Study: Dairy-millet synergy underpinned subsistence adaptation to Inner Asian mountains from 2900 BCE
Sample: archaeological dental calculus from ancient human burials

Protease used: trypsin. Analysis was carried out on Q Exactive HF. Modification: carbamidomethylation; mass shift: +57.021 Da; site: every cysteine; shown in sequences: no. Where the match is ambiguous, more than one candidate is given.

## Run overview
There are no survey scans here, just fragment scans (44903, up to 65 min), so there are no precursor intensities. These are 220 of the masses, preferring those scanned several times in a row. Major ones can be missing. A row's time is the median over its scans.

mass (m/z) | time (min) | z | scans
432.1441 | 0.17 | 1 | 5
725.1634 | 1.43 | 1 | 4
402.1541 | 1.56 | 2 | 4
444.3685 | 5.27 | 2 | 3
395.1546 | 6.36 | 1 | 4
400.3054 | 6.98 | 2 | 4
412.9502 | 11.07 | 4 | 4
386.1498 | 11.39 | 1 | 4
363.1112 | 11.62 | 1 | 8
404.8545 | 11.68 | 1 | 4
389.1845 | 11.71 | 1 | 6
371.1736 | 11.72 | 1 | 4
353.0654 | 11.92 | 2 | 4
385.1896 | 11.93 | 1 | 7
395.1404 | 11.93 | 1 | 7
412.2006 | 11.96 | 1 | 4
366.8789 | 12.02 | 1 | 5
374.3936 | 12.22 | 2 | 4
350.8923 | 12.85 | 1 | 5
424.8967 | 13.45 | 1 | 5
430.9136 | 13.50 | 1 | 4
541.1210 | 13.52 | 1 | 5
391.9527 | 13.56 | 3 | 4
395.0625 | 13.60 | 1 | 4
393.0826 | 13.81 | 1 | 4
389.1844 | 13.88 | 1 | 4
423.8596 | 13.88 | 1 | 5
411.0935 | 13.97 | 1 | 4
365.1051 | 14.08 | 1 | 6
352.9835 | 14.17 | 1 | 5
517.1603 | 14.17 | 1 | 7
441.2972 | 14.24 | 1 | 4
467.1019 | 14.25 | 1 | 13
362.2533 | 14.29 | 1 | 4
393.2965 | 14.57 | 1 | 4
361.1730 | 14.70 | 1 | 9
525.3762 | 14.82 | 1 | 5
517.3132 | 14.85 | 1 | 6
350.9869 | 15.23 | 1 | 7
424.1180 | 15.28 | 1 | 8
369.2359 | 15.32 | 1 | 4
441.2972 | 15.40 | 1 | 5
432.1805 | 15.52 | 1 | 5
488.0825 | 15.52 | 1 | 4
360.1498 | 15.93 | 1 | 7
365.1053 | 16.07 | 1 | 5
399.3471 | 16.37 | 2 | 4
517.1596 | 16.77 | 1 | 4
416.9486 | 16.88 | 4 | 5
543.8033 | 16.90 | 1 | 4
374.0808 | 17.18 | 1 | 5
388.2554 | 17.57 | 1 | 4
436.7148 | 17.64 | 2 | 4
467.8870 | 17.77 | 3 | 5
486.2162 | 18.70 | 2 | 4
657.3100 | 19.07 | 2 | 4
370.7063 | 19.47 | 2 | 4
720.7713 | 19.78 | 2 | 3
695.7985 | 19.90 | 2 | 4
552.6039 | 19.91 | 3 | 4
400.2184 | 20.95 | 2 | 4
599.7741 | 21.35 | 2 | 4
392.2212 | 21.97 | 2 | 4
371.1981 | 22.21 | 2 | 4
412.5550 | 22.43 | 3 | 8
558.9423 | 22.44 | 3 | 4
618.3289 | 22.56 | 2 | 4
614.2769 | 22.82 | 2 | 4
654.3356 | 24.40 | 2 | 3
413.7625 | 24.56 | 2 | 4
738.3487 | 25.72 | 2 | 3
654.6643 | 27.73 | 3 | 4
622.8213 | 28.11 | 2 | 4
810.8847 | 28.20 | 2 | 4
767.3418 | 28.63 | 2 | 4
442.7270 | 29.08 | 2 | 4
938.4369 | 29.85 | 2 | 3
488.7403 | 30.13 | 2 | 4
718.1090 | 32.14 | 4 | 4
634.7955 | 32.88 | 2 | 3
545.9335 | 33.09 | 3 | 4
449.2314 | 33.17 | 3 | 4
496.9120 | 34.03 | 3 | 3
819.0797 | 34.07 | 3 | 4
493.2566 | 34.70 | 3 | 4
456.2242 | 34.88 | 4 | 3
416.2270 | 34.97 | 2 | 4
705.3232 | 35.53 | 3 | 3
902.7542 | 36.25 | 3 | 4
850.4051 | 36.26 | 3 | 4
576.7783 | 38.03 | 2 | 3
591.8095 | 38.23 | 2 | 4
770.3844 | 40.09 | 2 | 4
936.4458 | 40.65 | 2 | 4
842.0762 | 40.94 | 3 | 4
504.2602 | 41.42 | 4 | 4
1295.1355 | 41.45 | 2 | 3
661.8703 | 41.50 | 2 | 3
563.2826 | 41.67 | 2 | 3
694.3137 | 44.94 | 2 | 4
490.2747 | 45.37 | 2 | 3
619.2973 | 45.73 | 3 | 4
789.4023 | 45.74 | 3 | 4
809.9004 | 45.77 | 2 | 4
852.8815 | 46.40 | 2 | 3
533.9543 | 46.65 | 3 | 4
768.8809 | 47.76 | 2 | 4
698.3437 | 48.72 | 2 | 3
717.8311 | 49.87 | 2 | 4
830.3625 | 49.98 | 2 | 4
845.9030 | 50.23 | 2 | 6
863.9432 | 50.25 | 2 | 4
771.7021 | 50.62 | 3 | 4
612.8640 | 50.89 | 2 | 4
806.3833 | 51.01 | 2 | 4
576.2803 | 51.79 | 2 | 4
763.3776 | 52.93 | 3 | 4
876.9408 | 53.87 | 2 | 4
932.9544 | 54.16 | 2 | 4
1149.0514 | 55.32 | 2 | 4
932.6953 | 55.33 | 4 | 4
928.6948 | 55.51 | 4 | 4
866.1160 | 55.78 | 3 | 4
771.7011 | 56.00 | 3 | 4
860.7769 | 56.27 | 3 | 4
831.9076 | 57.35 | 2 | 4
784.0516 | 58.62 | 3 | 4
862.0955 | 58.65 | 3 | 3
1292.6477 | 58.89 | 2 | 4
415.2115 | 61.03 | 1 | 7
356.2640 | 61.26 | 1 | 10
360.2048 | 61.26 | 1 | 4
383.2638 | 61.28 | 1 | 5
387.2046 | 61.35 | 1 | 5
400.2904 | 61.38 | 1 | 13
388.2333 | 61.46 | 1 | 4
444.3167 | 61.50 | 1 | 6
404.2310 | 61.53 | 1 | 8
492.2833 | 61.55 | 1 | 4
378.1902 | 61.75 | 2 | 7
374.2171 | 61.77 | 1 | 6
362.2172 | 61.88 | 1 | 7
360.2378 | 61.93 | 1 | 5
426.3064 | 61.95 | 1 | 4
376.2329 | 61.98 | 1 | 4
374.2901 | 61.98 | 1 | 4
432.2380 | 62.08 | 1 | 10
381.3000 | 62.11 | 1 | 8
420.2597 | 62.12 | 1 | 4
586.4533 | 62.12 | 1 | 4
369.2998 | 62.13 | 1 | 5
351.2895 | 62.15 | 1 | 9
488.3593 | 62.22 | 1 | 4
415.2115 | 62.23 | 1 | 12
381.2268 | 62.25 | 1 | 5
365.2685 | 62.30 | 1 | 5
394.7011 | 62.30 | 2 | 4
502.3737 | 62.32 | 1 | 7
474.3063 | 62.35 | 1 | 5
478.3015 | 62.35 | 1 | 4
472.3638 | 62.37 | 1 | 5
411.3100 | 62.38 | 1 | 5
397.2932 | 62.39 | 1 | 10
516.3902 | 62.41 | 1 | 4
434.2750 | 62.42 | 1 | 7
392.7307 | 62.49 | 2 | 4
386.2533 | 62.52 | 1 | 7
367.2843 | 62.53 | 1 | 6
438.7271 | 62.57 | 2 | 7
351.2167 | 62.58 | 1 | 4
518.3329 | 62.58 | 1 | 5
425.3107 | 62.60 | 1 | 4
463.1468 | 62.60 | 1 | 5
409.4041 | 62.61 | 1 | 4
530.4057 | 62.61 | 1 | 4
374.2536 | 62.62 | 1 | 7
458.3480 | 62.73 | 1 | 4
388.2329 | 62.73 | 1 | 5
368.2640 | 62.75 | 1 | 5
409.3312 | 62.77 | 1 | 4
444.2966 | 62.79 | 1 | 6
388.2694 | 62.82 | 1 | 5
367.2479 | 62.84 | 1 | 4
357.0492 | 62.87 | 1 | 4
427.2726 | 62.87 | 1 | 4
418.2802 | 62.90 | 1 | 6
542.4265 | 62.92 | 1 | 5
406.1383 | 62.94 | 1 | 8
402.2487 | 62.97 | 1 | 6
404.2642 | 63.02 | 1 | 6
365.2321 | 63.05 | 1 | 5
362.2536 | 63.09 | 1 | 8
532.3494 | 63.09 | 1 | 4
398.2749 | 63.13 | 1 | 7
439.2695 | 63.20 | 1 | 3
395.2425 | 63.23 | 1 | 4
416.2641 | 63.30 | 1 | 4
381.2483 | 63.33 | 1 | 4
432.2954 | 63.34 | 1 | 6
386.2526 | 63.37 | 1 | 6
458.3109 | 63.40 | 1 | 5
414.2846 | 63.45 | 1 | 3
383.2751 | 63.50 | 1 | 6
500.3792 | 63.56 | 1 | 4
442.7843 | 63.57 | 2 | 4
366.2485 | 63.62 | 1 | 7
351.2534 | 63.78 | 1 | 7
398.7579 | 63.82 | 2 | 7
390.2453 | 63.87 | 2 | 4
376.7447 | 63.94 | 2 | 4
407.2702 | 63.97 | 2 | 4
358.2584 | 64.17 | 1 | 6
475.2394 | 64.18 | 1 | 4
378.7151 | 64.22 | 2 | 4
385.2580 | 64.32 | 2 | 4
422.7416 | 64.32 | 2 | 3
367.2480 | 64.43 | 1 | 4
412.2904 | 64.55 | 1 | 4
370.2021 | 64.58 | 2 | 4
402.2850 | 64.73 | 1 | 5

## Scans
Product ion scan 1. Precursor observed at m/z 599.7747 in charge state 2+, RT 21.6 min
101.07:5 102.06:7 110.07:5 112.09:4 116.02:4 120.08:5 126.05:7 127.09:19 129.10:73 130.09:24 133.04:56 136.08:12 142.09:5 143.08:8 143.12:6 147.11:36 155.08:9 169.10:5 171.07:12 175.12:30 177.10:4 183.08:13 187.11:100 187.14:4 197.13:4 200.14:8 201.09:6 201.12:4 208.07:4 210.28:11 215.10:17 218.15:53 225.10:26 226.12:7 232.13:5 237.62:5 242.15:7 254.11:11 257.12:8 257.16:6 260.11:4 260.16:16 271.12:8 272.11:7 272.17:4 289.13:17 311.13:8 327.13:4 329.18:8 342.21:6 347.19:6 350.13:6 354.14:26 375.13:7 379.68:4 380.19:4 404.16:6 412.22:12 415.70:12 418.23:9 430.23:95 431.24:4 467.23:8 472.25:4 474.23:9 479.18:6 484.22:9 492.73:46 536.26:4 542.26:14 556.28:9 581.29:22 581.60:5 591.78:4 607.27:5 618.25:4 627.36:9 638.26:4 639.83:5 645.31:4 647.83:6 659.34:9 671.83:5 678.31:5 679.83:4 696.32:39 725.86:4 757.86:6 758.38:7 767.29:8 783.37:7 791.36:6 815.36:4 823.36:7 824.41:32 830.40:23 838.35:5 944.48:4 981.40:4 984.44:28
Possible identities:
1. DVCKN(deam)YAEAK, 0.99
From: Albumin (ALB, P02768)
Peak annotations: immonium E 102.06, y1-H2O 129.10, y1-NH3 130.09, immonium C(cam) 133.04, immonium Y 136.08, y1 147.11, a2 187.11, y2-H2O 200.14, y2-NH3 201.12, b2 215.10, y2 218.15, y3-H2O 329.18, y3 347.19, internal N(deam)YA 350.13, b3 375.13, internal CKN(deam) 404.16, y4 418.23, internal N(deam)YAE 479.18, y8-NH3^2+ 484.22, y8^2+ 492.73, y9^2+ 542.26, y5 581.29, b5 618.25, y6-H2O 678.31, y6 696.32, y7 824.41, b8 981.40, y8 984.44

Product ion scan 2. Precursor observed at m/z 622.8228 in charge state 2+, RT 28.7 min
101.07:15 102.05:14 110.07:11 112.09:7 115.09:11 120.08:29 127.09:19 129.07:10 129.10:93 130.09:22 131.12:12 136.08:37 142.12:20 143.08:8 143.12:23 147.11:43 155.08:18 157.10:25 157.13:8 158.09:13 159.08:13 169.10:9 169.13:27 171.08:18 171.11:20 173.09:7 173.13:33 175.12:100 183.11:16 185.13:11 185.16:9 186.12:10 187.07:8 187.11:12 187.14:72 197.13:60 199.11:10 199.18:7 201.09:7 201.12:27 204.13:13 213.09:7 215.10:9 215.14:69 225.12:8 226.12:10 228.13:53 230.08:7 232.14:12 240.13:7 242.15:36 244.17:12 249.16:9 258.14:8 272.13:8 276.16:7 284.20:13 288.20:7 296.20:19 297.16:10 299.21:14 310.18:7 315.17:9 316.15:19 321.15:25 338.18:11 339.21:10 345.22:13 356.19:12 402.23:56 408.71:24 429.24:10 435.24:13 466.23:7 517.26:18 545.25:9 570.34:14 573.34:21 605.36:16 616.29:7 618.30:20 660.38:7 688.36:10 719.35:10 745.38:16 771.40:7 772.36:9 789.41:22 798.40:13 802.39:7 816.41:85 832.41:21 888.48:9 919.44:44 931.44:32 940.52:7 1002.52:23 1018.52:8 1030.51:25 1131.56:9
Possible identities:
1. ITVDPTTDGPTK, 0.99
From: Collagen alpha-1(XII) chain (COL12A1, Q99715)
Peak annotations: y1-H2O 129.10, y1-NH3 130.09, y1 147.11, a2 187.14, b2-H2O 197.13, b2 215.14, b3-H2O 296.20, internal TVD 316.15, y3 345.22, y4 402.23, y8^2+ 408.71, b4 429.24, y9^2+ 466.23, y5 517.26, y6 618.30, y7 719.35, y8-H2O 798.40, y8 816.41, y9 931.44, y10 1030.51, y11 1131.56

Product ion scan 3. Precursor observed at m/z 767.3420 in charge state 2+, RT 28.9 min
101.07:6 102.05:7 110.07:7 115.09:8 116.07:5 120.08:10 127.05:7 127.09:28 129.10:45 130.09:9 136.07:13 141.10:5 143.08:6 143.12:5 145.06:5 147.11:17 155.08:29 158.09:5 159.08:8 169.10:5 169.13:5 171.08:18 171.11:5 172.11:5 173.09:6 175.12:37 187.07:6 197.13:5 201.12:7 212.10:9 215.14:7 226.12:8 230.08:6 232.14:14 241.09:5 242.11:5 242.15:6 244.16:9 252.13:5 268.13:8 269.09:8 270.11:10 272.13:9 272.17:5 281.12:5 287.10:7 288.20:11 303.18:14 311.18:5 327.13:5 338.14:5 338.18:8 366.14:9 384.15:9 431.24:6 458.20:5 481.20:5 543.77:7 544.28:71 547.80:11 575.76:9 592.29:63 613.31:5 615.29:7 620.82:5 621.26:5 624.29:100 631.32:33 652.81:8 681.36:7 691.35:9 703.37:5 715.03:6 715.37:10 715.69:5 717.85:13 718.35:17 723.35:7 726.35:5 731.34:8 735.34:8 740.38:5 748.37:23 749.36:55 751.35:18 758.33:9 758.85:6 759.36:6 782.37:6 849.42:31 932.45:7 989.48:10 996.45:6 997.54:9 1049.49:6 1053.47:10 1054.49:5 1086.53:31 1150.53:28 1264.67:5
Possible identities:
1. GDGGPPGM(ox)TGFP(ox)GAAGR, 0.85
From: Collagen alpha-2(I) chain (COL1A2, P08123)
Peak annotations: immonium F 120.08, a2 145.06, y1-NH3 158.09, y1 175.12, internal GGP 212.10, b3 230.08, y2 232.14, internal P(ox)GA 242.11, internal GPP 252.13, b4-H2O 269.09, b4 287.10, y3 303.18, internal DGGP 327.13, b5-H2O 366.14, b5 384.15, y5 431.24, y12-CH4SO^2+ 543.77, y6 544.28, y12^2+ 575.76, y13-CH4SO^2+ 592.29, y13-H2O^2+ 615.29, b8-CH4SO 621.26, y13^2+ 624.29, y14^2+ 652.81, y7 691.35, y8-NH3 731.34, parent-CH4SO^2+ 735.34, y8 748.37, parent-H2O^2+ 758.33, y9 849.42, y10-CH4SO 932.45, y11-CH4SO 989.48, y10 996.45, y11 1053.47, y12-CH4SO 1086.53, y12 1150.53

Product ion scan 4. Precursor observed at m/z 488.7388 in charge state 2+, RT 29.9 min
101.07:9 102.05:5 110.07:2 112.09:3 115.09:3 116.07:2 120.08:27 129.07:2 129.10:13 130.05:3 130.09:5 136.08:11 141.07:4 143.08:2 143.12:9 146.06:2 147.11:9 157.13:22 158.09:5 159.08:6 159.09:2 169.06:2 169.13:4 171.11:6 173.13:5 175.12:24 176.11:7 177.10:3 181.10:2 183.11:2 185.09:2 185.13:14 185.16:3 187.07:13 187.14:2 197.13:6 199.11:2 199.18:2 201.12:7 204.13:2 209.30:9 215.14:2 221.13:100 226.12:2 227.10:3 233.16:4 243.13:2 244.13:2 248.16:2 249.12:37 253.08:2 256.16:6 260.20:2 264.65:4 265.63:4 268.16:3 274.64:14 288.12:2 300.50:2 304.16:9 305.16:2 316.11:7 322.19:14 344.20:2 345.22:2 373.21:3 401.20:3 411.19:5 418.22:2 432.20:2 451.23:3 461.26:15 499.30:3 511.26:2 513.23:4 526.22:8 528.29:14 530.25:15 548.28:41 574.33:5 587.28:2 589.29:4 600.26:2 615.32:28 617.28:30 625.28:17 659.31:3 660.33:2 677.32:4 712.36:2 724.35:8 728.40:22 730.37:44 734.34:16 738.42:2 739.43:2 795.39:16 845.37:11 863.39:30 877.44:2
Possible identities:
1. IEGEPEFR, 0.99
From: Periostin (POSTN, Q15063)
Peak annotations: immonium E 102.05, immonium R-NH3 112.09, immonium F 120.08, y1-NH3 158.09, y1 175.12, a2 215.14, b2 243.13, y4^2+ 274.64, y2-NH3 305.16, internal EGE 316.11, y2 322.19, b4-H2O 411.19, y7^2+ 432.20, y3 451.23, y4 548.28, y5-H2O 659.31, y5 677.32, y6 734.34, y7-H2O 845.37, y7 863.39

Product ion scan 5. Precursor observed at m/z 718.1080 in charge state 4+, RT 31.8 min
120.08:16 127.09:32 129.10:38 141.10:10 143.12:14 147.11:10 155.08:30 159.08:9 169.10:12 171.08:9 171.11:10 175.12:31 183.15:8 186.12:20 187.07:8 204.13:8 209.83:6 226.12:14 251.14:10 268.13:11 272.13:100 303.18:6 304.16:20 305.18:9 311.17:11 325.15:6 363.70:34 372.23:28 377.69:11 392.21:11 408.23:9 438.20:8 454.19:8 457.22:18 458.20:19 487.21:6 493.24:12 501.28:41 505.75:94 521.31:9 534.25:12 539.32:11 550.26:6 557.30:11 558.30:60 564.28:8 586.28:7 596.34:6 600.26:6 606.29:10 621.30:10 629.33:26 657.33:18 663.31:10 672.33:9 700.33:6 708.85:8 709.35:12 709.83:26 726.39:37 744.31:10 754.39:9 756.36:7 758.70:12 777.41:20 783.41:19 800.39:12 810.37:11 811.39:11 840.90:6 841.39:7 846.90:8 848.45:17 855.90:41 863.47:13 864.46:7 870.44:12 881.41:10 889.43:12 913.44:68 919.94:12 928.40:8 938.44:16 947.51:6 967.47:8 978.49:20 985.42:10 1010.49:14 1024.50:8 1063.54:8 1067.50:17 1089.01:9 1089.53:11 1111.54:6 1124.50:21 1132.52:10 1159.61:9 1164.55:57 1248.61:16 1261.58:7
Possible identities:
1. GLTGPIGPP(ox)GPAGAP(ox)GDKGESGPSGPAGPTGAR, 0.65
From: Collagen alpha-1(I) chain (COL1A1, P02452), if the peptide is right
Peak annotations: a2 143.12, b2 171.11, y1 175.12, internal GPA 226.12, y5^2+ 251.14, internal GPP(ox) 268.13, y3 303.18, b4-H2O 311.17, internal GPP(ox)G 325.15, y8^2+ 363.70, y9^2+ 392.21, b5-H2O 408.23, internal PP(ox)GPAG 493.24, y5 501.28, b6-H2O 521.31, b6 539.32, y6 558.30, b7 596.34, internal P(ox)GDKGE 600.26, y7 629.33, y8 726.39, y26^3+ 758.70, y9 783.41, y19-H2O^2+ 846.90, y19^2+ 855.90, b10 863.47, y10 870.44, y21^2+ 919.94, y25^2+ 1089.01, y13 1111.54, b14 1159.61

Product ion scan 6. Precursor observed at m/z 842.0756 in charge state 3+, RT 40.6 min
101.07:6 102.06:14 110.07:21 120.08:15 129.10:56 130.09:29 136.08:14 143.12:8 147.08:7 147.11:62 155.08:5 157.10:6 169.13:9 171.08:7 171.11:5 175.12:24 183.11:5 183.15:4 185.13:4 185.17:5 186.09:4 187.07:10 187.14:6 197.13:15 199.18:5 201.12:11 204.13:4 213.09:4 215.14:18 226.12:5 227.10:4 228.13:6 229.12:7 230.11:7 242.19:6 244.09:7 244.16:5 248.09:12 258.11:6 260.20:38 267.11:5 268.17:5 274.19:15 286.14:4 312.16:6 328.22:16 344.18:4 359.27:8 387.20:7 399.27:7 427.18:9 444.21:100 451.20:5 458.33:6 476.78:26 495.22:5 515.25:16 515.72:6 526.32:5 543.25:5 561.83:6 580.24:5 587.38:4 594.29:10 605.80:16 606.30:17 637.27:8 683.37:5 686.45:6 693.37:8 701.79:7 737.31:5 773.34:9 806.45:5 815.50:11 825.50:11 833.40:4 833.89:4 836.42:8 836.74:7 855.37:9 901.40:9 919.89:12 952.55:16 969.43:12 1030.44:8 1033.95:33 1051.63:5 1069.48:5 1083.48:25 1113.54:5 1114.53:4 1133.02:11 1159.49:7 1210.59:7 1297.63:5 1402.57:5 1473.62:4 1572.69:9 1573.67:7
Possible identities:
1. VGDRN(deam)TEQEEGGEAVHEVEVVIK, 0.95
From: Coagulation factor X (F10, P00742)
Peak annotations: immonium Q 101.07, immonium E 102.06, immonium H 110.07, a2 129.10, y1-NH3 130.09, internal AV-CO 143.12, y1 147.11, b2 157.10, internal AV 171.11, internal EG 187.07, internal EV-CO 201.12, internal EV 229.12, internal EQ-CO 230.11, y2-H2O 242.19, internal EGG 244.09, internal EQ 258.11, y2 260.20, internal HE 267.11, y3 359.27, b8^2+ 451.20, y4 458.33, y8^2+ 476.78, internal HEVE 495.22, b9^2+ 515.72, y9^2+ 526.32, b5 543.25, y10^2+ 561.83, b10^2+ 580.24, y5 587.38, b12^2+ 637.27, y13^2+ 683.37, y6 686.45, b13^2+ 701.79, b14^2+ 737.31, b7 773.34, y7 815.50, b16^2+ 855.37, b8 901.40, b17^2+ 919.89, y8 952.55, b18^2+ 969.43, b9 1030.44, b19^2+ 1033.95, y9 1051.63, b20^2+ 1083.48, b21^2+ 1133.02, b10 1159.49, b13 1402.57, b14 1473.62, b15 1572.69

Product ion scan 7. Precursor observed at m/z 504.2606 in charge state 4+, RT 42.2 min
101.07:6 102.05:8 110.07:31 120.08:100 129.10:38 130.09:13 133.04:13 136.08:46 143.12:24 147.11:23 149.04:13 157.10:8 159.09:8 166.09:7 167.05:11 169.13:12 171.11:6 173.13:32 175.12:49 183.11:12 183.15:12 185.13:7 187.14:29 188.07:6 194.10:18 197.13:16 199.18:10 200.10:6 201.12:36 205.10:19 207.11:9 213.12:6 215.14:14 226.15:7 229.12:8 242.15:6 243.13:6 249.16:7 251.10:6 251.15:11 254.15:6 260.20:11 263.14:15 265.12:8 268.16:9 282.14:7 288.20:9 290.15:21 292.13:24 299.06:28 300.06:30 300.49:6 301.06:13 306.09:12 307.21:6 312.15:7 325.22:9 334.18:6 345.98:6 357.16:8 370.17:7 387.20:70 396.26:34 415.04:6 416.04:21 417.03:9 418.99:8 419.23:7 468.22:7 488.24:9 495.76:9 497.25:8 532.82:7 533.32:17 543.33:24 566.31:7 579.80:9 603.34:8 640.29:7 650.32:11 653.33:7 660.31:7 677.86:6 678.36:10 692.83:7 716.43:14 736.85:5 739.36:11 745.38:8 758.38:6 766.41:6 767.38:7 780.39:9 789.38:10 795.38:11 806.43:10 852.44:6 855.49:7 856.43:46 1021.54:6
Possible identities:
1. KPVAFSDYIHPVCLPDR, 0.99
From: Prothrombin (F2, P00734)
Peak annotations: immonium H 110.07, immonium F 120.08, immonium C(cam) 133.04, immonium Y 136.08, y1 175.12, y3^2+ 194.10, b2 226.15, internal PVA 268.16, y2 290.15, b3-H2O 307.21, b3 325.22, internal PVC 357.16, y3-NH3 370.17, y3 387.20, b4 396.26, y8-H2O^2+ 488.24, y8^2+ 497.25, b5 543.33, b10^2+ 579.80, y5 660.31, b12^2+ 677.86, y11^2+ 692.83, b7 745.38, y7 856.43, b9 1021.54

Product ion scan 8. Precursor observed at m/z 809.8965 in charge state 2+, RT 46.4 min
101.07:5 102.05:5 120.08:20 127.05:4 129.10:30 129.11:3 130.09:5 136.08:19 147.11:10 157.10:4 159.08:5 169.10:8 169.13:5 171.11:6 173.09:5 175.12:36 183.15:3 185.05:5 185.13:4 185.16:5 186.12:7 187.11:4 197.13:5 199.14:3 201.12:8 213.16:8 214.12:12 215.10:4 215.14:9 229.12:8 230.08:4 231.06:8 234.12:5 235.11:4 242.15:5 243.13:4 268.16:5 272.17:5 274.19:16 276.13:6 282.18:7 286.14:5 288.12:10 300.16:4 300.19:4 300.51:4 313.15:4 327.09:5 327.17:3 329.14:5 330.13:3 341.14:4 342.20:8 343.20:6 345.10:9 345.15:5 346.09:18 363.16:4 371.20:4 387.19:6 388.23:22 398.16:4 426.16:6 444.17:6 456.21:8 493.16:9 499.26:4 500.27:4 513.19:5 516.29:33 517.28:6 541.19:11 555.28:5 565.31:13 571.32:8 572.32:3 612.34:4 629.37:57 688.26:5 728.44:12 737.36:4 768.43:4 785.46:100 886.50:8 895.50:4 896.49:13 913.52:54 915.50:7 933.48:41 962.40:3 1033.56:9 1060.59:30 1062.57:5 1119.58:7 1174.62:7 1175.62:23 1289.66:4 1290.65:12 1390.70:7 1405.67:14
Possible identities:
1. GGVN(deam)DN(deam)FQGVLQNVR, 0.99
From: Thrombospondin-1 (THBS1, P07996)
Peak annotations: immonium Q 101.07, immonium F 120.08, internal GV-CO 129.10, immonium R 129.11, internal GV 157.10, y1 175.12, internal VL-CO 185.16, a3 186.12, internal VN(deam)-CO 187.11, internal VL 213.16, b3 214.12, internal VN(deam) 215.10, internal N(deam)D 231.06, internal LQ 242.15, y2 274.19, internal FQ 276.13, b4 329.14, internal VN(deam)D 330.13, internal N(deam)DN(deam) 346.09, y3-NH3 371.20, y3 388.23, b5-H2O 426.16, b5 444.17, internal N(deam)DN(deam)F 493.16, y4-NH3 499.26, y4 516.29, b6-H2O 541.19, y5-NH3 612.34, y5 629.37, b7-H2O 688.26, y6 728.44, y7-NH3 768.43, y7 785.46, y8-NH3 896.49, y8 913.52, y9 1060.59, y10 1175.62, y11 1290.65, y12 1405.67

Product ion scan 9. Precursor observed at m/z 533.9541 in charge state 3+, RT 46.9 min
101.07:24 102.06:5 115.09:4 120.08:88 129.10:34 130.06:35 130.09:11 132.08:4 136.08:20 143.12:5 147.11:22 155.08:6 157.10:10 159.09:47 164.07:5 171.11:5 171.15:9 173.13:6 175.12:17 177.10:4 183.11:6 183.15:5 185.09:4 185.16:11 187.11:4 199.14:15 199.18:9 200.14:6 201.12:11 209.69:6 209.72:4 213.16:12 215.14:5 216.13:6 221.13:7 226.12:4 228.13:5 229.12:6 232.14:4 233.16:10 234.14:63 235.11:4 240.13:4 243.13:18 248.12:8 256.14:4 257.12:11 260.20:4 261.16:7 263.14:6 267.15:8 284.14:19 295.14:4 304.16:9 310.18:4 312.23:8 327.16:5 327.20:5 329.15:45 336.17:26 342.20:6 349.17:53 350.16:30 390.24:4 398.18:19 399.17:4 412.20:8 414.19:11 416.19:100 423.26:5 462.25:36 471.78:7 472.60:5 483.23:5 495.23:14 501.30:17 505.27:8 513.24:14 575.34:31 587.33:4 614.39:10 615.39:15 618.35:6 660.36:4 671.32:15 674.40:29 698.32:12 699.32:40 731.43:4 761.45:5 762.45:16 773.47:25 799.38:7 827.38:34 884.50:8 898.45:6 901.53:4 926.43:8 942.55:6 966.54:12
Possible identities:
1. RGDSPWQVVLLDSK, 0.99
From: Vitamin K-dependent protein C (PROC, P04070)
Peak annotations: immonium Q 101.07, y1-H2O 129.10, y1-NH3 130.09, y1 147.11, internal SP-CO 157.10, immonium W 159.09, internal VV-CO 171.15, internal SP 185.09, internal VL-CO 185.16, internal VV 199.14, internal QV-CO 200.14, internal LD-CO 201.12, internal VL 213.16, y2-H2O 216.13, internal QV 228.13, internal LD 229.12, y2 234.14, b5-H2O^2+ 248.12, internal PW-CO 256.14, b5^2+ 257.12, internal PW 284.14, internal VVL 312.23, internal QVV 327.20, b3 329.15, internal LLD 342.20, y3 349.17, b6^2+ 350.16, b4-H2O 398.18, internal PWQ 412.20, b7^2+ 414.19, b4 416.19, y4 462.25, b5-H2O 495.23, b5 513.24, y5 575.34, a6 671.32, y6 674.40, b6 699.32, y7 773.47, a7 799.38, b7 827.38, y8-NH3 884.50, a8 898.45, y8 901.53, b8 926.43

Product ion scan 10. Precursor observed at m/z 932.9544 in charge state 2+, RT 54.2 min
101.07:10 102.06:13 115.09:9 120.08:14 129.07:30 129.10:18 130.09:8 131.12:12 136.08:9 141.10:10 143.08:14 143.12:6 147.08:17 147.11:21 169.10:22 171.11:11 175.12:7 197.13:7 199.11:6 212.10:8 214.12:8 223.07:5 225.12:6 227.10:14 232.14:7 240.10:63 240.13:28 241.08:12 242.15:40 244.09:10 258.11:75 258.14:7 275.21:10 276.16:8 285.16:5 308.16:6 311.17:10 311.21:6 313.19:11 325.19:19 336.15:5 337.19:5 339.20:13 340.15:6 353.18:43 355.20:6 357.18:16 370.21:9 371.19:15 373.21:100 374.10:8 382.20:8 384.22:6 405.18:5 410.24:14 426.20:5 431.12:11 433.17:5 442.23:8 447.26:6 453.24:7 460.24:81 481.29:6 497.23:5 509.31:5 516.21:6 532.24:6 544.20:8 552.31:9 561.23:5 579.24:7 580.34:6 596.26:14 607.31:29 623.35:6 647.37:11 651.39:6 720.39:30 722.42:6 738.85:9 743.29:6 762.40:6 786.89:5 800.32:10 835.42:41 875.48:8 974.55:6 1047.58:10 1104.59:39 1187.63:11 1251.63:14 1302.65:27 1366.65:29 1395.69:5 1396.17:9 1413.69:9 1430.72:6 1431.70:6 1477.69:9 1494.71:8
Possible identities:
1. EQLQDM(ox)GLVDLFSPEK, 0.99
From: Antithrombin-III (SERPINC1, P01008)
Peak annotations: immonium Q 101.07, a1 102.06, immonium F 120.08, y1-H2O 129.10, y1-NH3 130.09, internal GL-CO 143.12, y1 147.11, internal GL 171.11, internal PE-CO 199.11, internal PE 227.10, b2-H2O 240.10, b2-NH3 241.08, internal QL 242.15, internal QD 244.09, b2 258.11, y2-H2O 258.14, y2 276.16, b3-H2O 353.18, y3-H2O 355.20, internal LQD 357.18, internal QLQ 370.21, b3 371.19, y3 373.21, y4-H2O 442.23, y4 460.24, b5-H2O 596.26, y5 607.31, y6 720.39, y13-H2O^2+ 738.85, b6-H2O 743.29, b7-H2O 800.32, y7 835.42, y9 1047.58, y10 1104.59, y11-CH4SO 1187.63, y11 1251.63, y12-CH4SO 1302.65, y12 1366.65, y13-CH4SO 1430.72, y13-NH3 1477.69, y13 1494.71

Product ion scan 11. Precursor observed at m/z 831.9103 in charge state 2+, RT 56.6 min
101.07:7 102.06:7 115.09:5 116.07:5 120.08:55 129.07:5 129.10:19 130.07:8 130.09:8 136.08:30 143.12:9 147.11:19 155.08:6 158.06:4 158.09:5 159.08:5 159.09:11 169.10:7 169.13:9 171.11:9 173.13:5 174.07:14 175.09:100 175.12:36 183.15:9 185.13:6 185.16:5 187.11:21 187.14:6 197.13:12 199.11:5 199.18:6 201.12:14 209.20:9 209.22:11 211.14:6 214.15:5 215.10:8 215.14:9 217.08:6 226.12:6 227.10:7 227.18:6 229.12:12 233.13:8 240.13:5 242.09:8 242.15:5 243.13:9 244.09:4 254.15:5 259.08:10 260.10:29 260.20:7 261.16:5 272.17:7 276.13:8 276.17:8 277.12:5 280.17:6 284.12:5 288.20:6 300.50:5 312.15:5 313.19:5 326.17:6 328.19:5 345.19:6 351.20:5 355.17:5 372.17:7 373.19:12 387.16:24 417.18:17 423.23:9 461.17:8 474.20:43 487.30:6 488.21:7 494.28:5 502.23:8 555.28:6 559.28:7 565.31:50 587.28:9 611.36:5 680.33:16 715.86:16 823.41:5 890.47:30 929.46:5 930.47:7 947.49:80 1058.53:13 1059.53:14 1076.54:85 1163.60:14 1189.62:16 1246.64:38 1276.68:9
Possible identities:
1. DVW(ox)GIEGPIDAAFTR, 0.90
From: Vitronectin (VTN, P04004)
Peak annotations: immonium E 102.06, immonium F 120.08, internal GI-CO 143.12, internal GP 155.08, y1-NH3 158.09, immonium W 159.09, internal GI 171.11, y1 175.12, internal PI-CO 183.15, a2 187.11, internal ID-CO 201.12, internal PI 211.14, b2 215.10, internal IE-CO 215.14, internal ID 229.12, internal IE 243.13, internal W(ox)G 260.10, y2 276.17, internal EGP 284.12, internal PID 326.17, internal W(ox)GI 373.19, b3 417.18, y3 423.23, b4 474.20, y4 494.28, internal W(ox)GIE 502.23, a5 559.28, y5 565.31, b5 587.28, y6 680.33, y13-H2O^2+ 715.86, y8 890.47, y9-NH3 930.47, y9 947.49, y10-H2O 1058.53, y10-H2O 13C 1059.53, y10 1076.54, y11 1189.62, y12 1246.64

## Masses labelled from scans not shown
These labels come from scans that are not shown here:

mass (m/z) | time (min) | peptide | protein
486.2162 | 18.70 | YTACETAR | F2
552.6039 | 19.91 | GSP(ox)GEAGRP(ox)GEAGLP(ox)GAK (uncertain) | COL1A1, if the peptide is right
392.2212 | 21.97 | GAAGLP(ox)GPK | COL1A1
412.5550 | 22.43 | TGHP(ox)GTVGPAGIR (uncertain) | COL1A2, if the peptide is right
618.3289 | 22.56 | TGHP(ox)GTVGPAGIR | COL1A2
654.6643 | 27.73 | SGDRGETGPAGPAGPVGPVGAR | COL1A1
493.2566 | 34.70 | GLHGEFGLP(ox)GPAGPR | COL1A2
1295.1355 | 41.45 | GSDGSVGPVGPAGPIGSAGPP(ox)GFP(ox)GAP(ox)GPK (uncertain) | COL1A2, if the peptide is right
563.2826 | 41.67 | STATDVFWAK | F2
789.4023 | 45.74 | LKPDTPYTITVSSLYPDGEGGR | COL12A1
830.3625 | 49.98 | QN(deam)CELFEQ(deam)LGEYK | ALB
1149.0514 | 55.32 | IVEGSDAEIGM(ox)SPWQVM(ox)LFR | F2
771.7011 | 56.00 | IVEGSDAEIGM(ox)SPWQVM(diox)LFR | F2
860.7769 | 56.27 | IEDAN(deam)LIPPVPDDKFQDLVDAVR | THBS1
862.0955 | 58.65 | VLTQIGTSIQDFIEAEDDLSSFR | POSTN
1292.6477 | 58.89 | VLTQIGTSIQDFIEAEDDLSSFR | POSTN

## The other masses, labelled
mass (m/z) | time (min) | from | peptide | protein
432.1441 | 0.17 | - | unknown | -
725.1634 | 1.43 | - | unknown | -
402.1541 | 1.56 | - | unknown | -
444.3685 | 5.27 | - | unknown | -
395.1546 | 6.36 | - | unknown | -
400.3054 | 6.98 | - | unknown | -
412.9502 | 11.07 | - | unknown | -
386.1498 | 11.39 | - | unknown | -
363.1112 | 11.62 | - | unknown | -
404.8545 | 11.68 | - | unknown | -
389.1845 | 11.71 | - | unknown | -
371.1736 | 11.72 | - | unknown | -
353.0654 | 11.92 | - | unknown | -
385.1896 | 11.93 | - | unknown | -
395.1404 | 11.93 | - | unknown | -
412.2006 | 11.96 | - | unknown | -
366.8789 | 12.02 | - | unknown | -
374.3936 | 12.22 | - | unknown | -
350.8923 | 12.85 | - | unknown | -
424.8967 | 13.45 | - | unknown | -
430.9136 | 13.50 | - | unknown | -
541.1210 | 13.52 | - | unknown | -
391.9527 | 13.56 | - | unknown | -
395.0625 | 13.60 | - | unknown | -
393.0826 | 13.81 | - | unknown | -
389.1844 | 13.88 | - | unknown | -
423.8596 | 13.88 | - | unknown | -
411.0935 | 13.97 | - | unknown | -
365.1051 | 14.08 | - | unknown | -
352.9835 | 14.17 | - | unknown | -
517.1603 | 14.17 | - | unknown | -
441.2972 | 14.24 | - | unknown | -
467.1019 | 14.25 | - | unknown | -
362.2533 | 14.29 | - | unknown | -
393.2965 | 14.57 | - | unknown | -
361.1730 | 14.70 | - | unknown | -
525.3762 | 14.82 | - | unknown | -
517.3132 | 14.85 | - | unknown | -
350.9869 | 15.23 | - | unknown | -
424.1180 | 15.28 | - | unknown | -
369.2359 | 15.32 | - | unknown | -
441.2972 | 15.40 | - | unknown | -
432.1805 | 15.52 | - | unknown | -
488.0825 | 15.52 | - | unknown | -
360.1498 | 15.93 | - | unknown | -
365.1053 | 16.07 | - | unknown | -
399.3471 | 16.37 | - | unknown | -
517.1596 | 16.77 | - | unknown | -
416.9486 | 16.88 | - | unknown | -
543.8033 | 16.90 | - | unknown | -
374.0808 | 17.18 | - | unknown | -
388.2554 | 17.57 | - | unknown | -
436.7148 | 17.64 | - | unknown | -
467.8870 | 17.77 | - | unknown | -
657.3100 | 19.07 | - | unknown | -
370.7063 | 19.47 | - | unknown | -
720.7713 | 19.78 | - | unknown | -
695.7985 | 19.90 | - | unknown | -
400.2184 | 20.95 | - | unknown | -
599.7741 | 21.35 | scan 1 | DVCKN(deam)YAEAK | ALB
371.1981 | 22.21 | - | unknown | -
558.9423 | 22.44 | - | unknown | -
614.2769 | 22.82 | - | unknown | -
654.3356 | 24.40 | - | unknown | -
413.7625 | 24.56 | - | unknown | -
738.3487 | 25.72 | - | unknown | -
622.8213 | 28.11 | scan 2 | ITVDPTTDGPTK | COL12A1
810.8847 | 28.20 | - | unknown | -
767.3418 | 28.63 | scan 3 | GDGGPPGM(ox)TGFP(ox)GAAGR | COL1A2
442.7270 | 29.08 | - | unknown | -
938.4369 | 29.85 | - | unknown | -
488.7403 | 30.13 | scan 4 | IEGEPEFR | POSTN
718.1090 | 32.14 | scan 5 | GLTGPIGPP(ox)GPAGAP(ox)GDKGESGPSGPAGPTGAR (uncertain) | COL1A1, if the peptide is right
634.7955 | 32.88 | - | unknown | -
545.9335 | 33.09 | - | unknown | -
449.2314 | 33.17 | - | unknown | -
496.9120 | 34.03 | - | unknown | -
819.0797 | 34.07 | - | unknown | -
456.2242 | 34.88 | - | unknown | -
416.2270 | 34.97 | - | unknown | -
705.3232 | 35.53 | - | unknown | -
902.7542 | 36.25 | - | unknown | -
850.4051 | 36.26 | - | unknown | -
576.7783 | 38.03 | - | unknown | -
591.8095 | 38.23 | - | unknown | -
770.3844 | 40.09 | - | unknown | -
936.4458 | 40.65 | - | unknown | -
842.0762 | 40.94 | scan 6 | VGDRN(deam)TEQEEGGEAVHEVEVVIK | F10
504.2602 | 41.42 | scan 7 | KPVAFSDYIHPVCLPDR | F2
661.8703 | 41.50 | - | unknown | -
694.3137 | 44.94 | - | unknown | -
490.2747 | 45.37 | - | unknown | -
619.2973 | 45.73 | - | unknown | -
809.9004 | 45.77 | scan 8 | GGVN(deam)DN(deam)FQGVLQNVR | THBS1
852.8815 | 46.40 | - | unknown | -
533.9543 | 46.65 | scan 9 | RGDSPWQVVLLDSK | PROC
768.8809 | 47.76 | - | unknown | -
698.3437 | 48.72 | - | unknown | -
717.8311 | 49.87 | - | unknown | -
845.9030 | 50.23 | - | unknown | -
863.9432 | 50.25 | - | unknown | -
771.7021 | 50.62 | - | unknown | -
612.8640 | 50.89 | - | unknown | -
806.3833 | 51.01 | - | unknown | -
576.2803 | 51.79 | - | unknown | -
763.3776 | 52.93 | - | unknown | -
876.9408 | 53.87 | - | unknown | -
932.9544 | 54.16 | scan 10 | EQLQDM(ox)GLVDLFSPEK | SERPINC1
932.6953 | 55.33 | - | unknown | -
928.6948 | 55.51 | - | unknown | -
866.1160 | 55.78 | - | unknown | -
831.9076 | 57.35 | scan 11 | DVW(ox)GIEGPIDAAFTR | VTN
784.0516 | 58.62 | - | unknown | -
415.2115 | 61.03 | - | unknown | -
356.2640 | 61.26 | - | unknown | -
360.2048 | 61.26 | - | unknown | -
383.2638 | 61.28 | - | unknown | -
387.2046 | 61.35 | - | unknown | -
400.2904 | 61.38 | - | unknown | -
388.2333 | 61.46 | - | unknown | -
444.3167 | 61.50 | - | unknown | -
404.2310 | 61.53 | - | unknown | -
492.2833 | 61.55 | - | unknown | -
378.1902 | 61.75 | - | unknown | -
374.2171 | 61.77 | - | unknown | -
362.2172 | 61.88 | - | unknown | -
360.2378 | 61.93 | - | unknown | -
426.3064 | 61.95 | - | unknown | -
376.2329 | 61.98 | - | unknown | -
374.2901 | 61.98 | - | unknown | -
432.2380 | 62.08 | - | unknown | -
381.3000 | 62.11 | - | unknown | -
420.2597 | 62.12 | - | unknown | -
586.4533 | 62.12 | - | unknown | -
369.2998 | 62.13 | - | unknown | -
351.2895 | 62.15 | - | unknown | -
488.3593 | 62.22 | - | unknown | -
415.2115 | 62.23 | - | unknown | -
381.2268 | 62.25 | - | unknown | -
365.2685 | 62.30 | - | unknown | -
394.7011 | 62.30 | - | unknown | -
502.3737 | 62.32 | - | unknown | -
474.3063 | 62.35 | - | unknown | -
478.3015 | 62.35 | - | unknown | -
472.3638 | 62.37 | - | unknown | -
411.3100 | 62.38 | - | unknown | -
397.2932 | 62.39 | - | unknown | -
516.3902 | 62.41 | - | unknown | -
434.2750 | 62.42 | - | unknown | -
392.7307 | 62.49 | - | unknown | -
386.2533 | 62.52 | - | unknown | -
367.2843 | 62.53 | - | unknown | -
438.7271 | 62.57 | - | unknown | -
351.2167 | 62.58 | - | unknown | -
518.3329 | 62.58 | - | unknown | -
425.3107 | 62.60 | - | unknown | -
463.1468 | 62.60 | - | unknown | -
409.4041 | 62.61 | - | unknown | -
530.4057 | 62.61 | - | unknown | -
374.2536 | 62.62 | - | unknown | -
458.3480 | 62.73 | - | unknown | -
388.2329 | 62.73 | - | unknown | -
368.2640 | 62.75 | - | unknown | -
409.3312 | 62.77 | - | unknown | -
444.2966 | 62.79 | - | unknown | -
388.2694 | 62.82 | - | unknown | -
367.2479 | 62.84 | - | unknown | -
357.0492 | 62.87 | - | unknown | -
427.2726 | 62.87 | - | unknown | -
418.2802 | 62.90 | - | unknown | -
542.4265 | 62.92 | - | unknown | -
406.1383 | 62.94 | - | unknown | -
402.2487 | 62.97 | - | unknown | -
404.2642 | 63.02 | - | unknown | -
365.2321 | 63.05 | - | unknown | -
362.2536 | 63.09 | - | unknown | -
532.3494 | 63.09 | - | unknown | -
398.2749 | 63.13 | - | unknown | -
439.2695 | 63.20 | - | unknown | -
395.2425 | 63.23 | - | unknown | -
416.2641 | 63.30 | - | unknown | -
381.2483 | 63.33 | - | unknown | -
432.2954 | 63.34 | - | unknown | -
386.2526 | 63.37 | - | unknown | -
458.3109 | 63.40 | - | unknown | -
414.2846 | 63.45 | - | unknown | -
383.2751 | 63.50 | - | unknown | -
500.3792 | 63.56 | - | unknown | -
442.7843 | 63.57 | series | likely a PEG-type polymer or detergent, one of a series 44.026 Da apart in neutral mass | -
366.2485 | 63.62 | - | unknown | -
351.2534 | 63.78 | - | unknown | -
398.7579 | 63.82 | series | likely a PEG-type polymer or detergent, one of a series 44.026 Da apart in neutral mass | -
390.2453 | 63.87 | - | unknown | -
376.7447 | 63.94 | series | likely a PEG-type polymer or detergent, one of a series 44.026 Da apart in neutral mass | -
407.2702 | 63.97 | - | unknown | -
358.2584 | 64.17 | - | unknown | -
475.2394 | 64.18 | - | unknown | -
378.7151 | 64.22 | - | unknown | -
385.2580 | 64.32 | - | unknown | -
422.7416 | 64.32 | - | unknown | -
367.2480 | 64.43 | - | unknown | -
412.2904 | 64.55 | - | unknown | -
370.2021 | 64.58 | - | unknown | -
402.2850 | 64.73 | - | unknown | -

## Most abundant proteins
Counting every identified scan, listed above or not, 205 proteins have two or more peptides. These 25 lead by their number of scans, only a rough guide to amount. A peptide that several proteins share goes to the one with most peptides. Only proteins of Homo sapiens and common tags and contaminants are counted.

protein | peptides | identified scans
Prothrombin (F2, P00734) | 113 | 378
Collagen alpha-1(XII) chain (COL12A1, Q99715) | 156 | 289
Collagen alpha-1(I) chain (COL1A1, P02452) | 79 | 220
Collagen alpha-2(I) chain (COL1A2, P08123) | 72 | 186
Alpha-2-HS-glycoprotein (AHSG, P02765) | 56 | 179
Albumin (ALB, P02768) | 63 | 162
Periostin (POSTN, Q15063) | 65 | 143
Biglycan (BGN, P21810) | 36 | 125
Tenascin (TNC, P24821) | 51 | 81
Antithrombin-III (SERPINC1, P01008) | 28 | 77
Lumican (LUM, P51884) | 21 | 77
Pigment epithelium-derived factor (SERPINF1, P36955) | 31 | 75
Osteopontin (SPP1, P10451) | 25 | 73
Alpha-1-antitrypsin (SERPINA1, P01009) | 31 | 67
Collagen alpha-3(VI) chain (COL6A3, P12111) | 45 | 64
Vitronectin (VTN, P04004) | 25 | 62
Thrombospondin-1 (THBS1, P07996) | 29 | 59
Decorin (DCN, P07585) | 22 | 58
SPARC (SPARC, P09486) | 22 | 54
Mimecan (OGN, P20774) | 12 | 49
Vitamin K-dependent protein C (PROC, P04070) | 17 | 48
Kininogen-1 (KNG1, P01042) | 22 | 46
Coagulation factor X (F10, P00742) | 19 | 44
Chondroadherin (CHAD, O15335) | 18 | 41
Osteomodulin (OMD, Q99983) | 19 | 39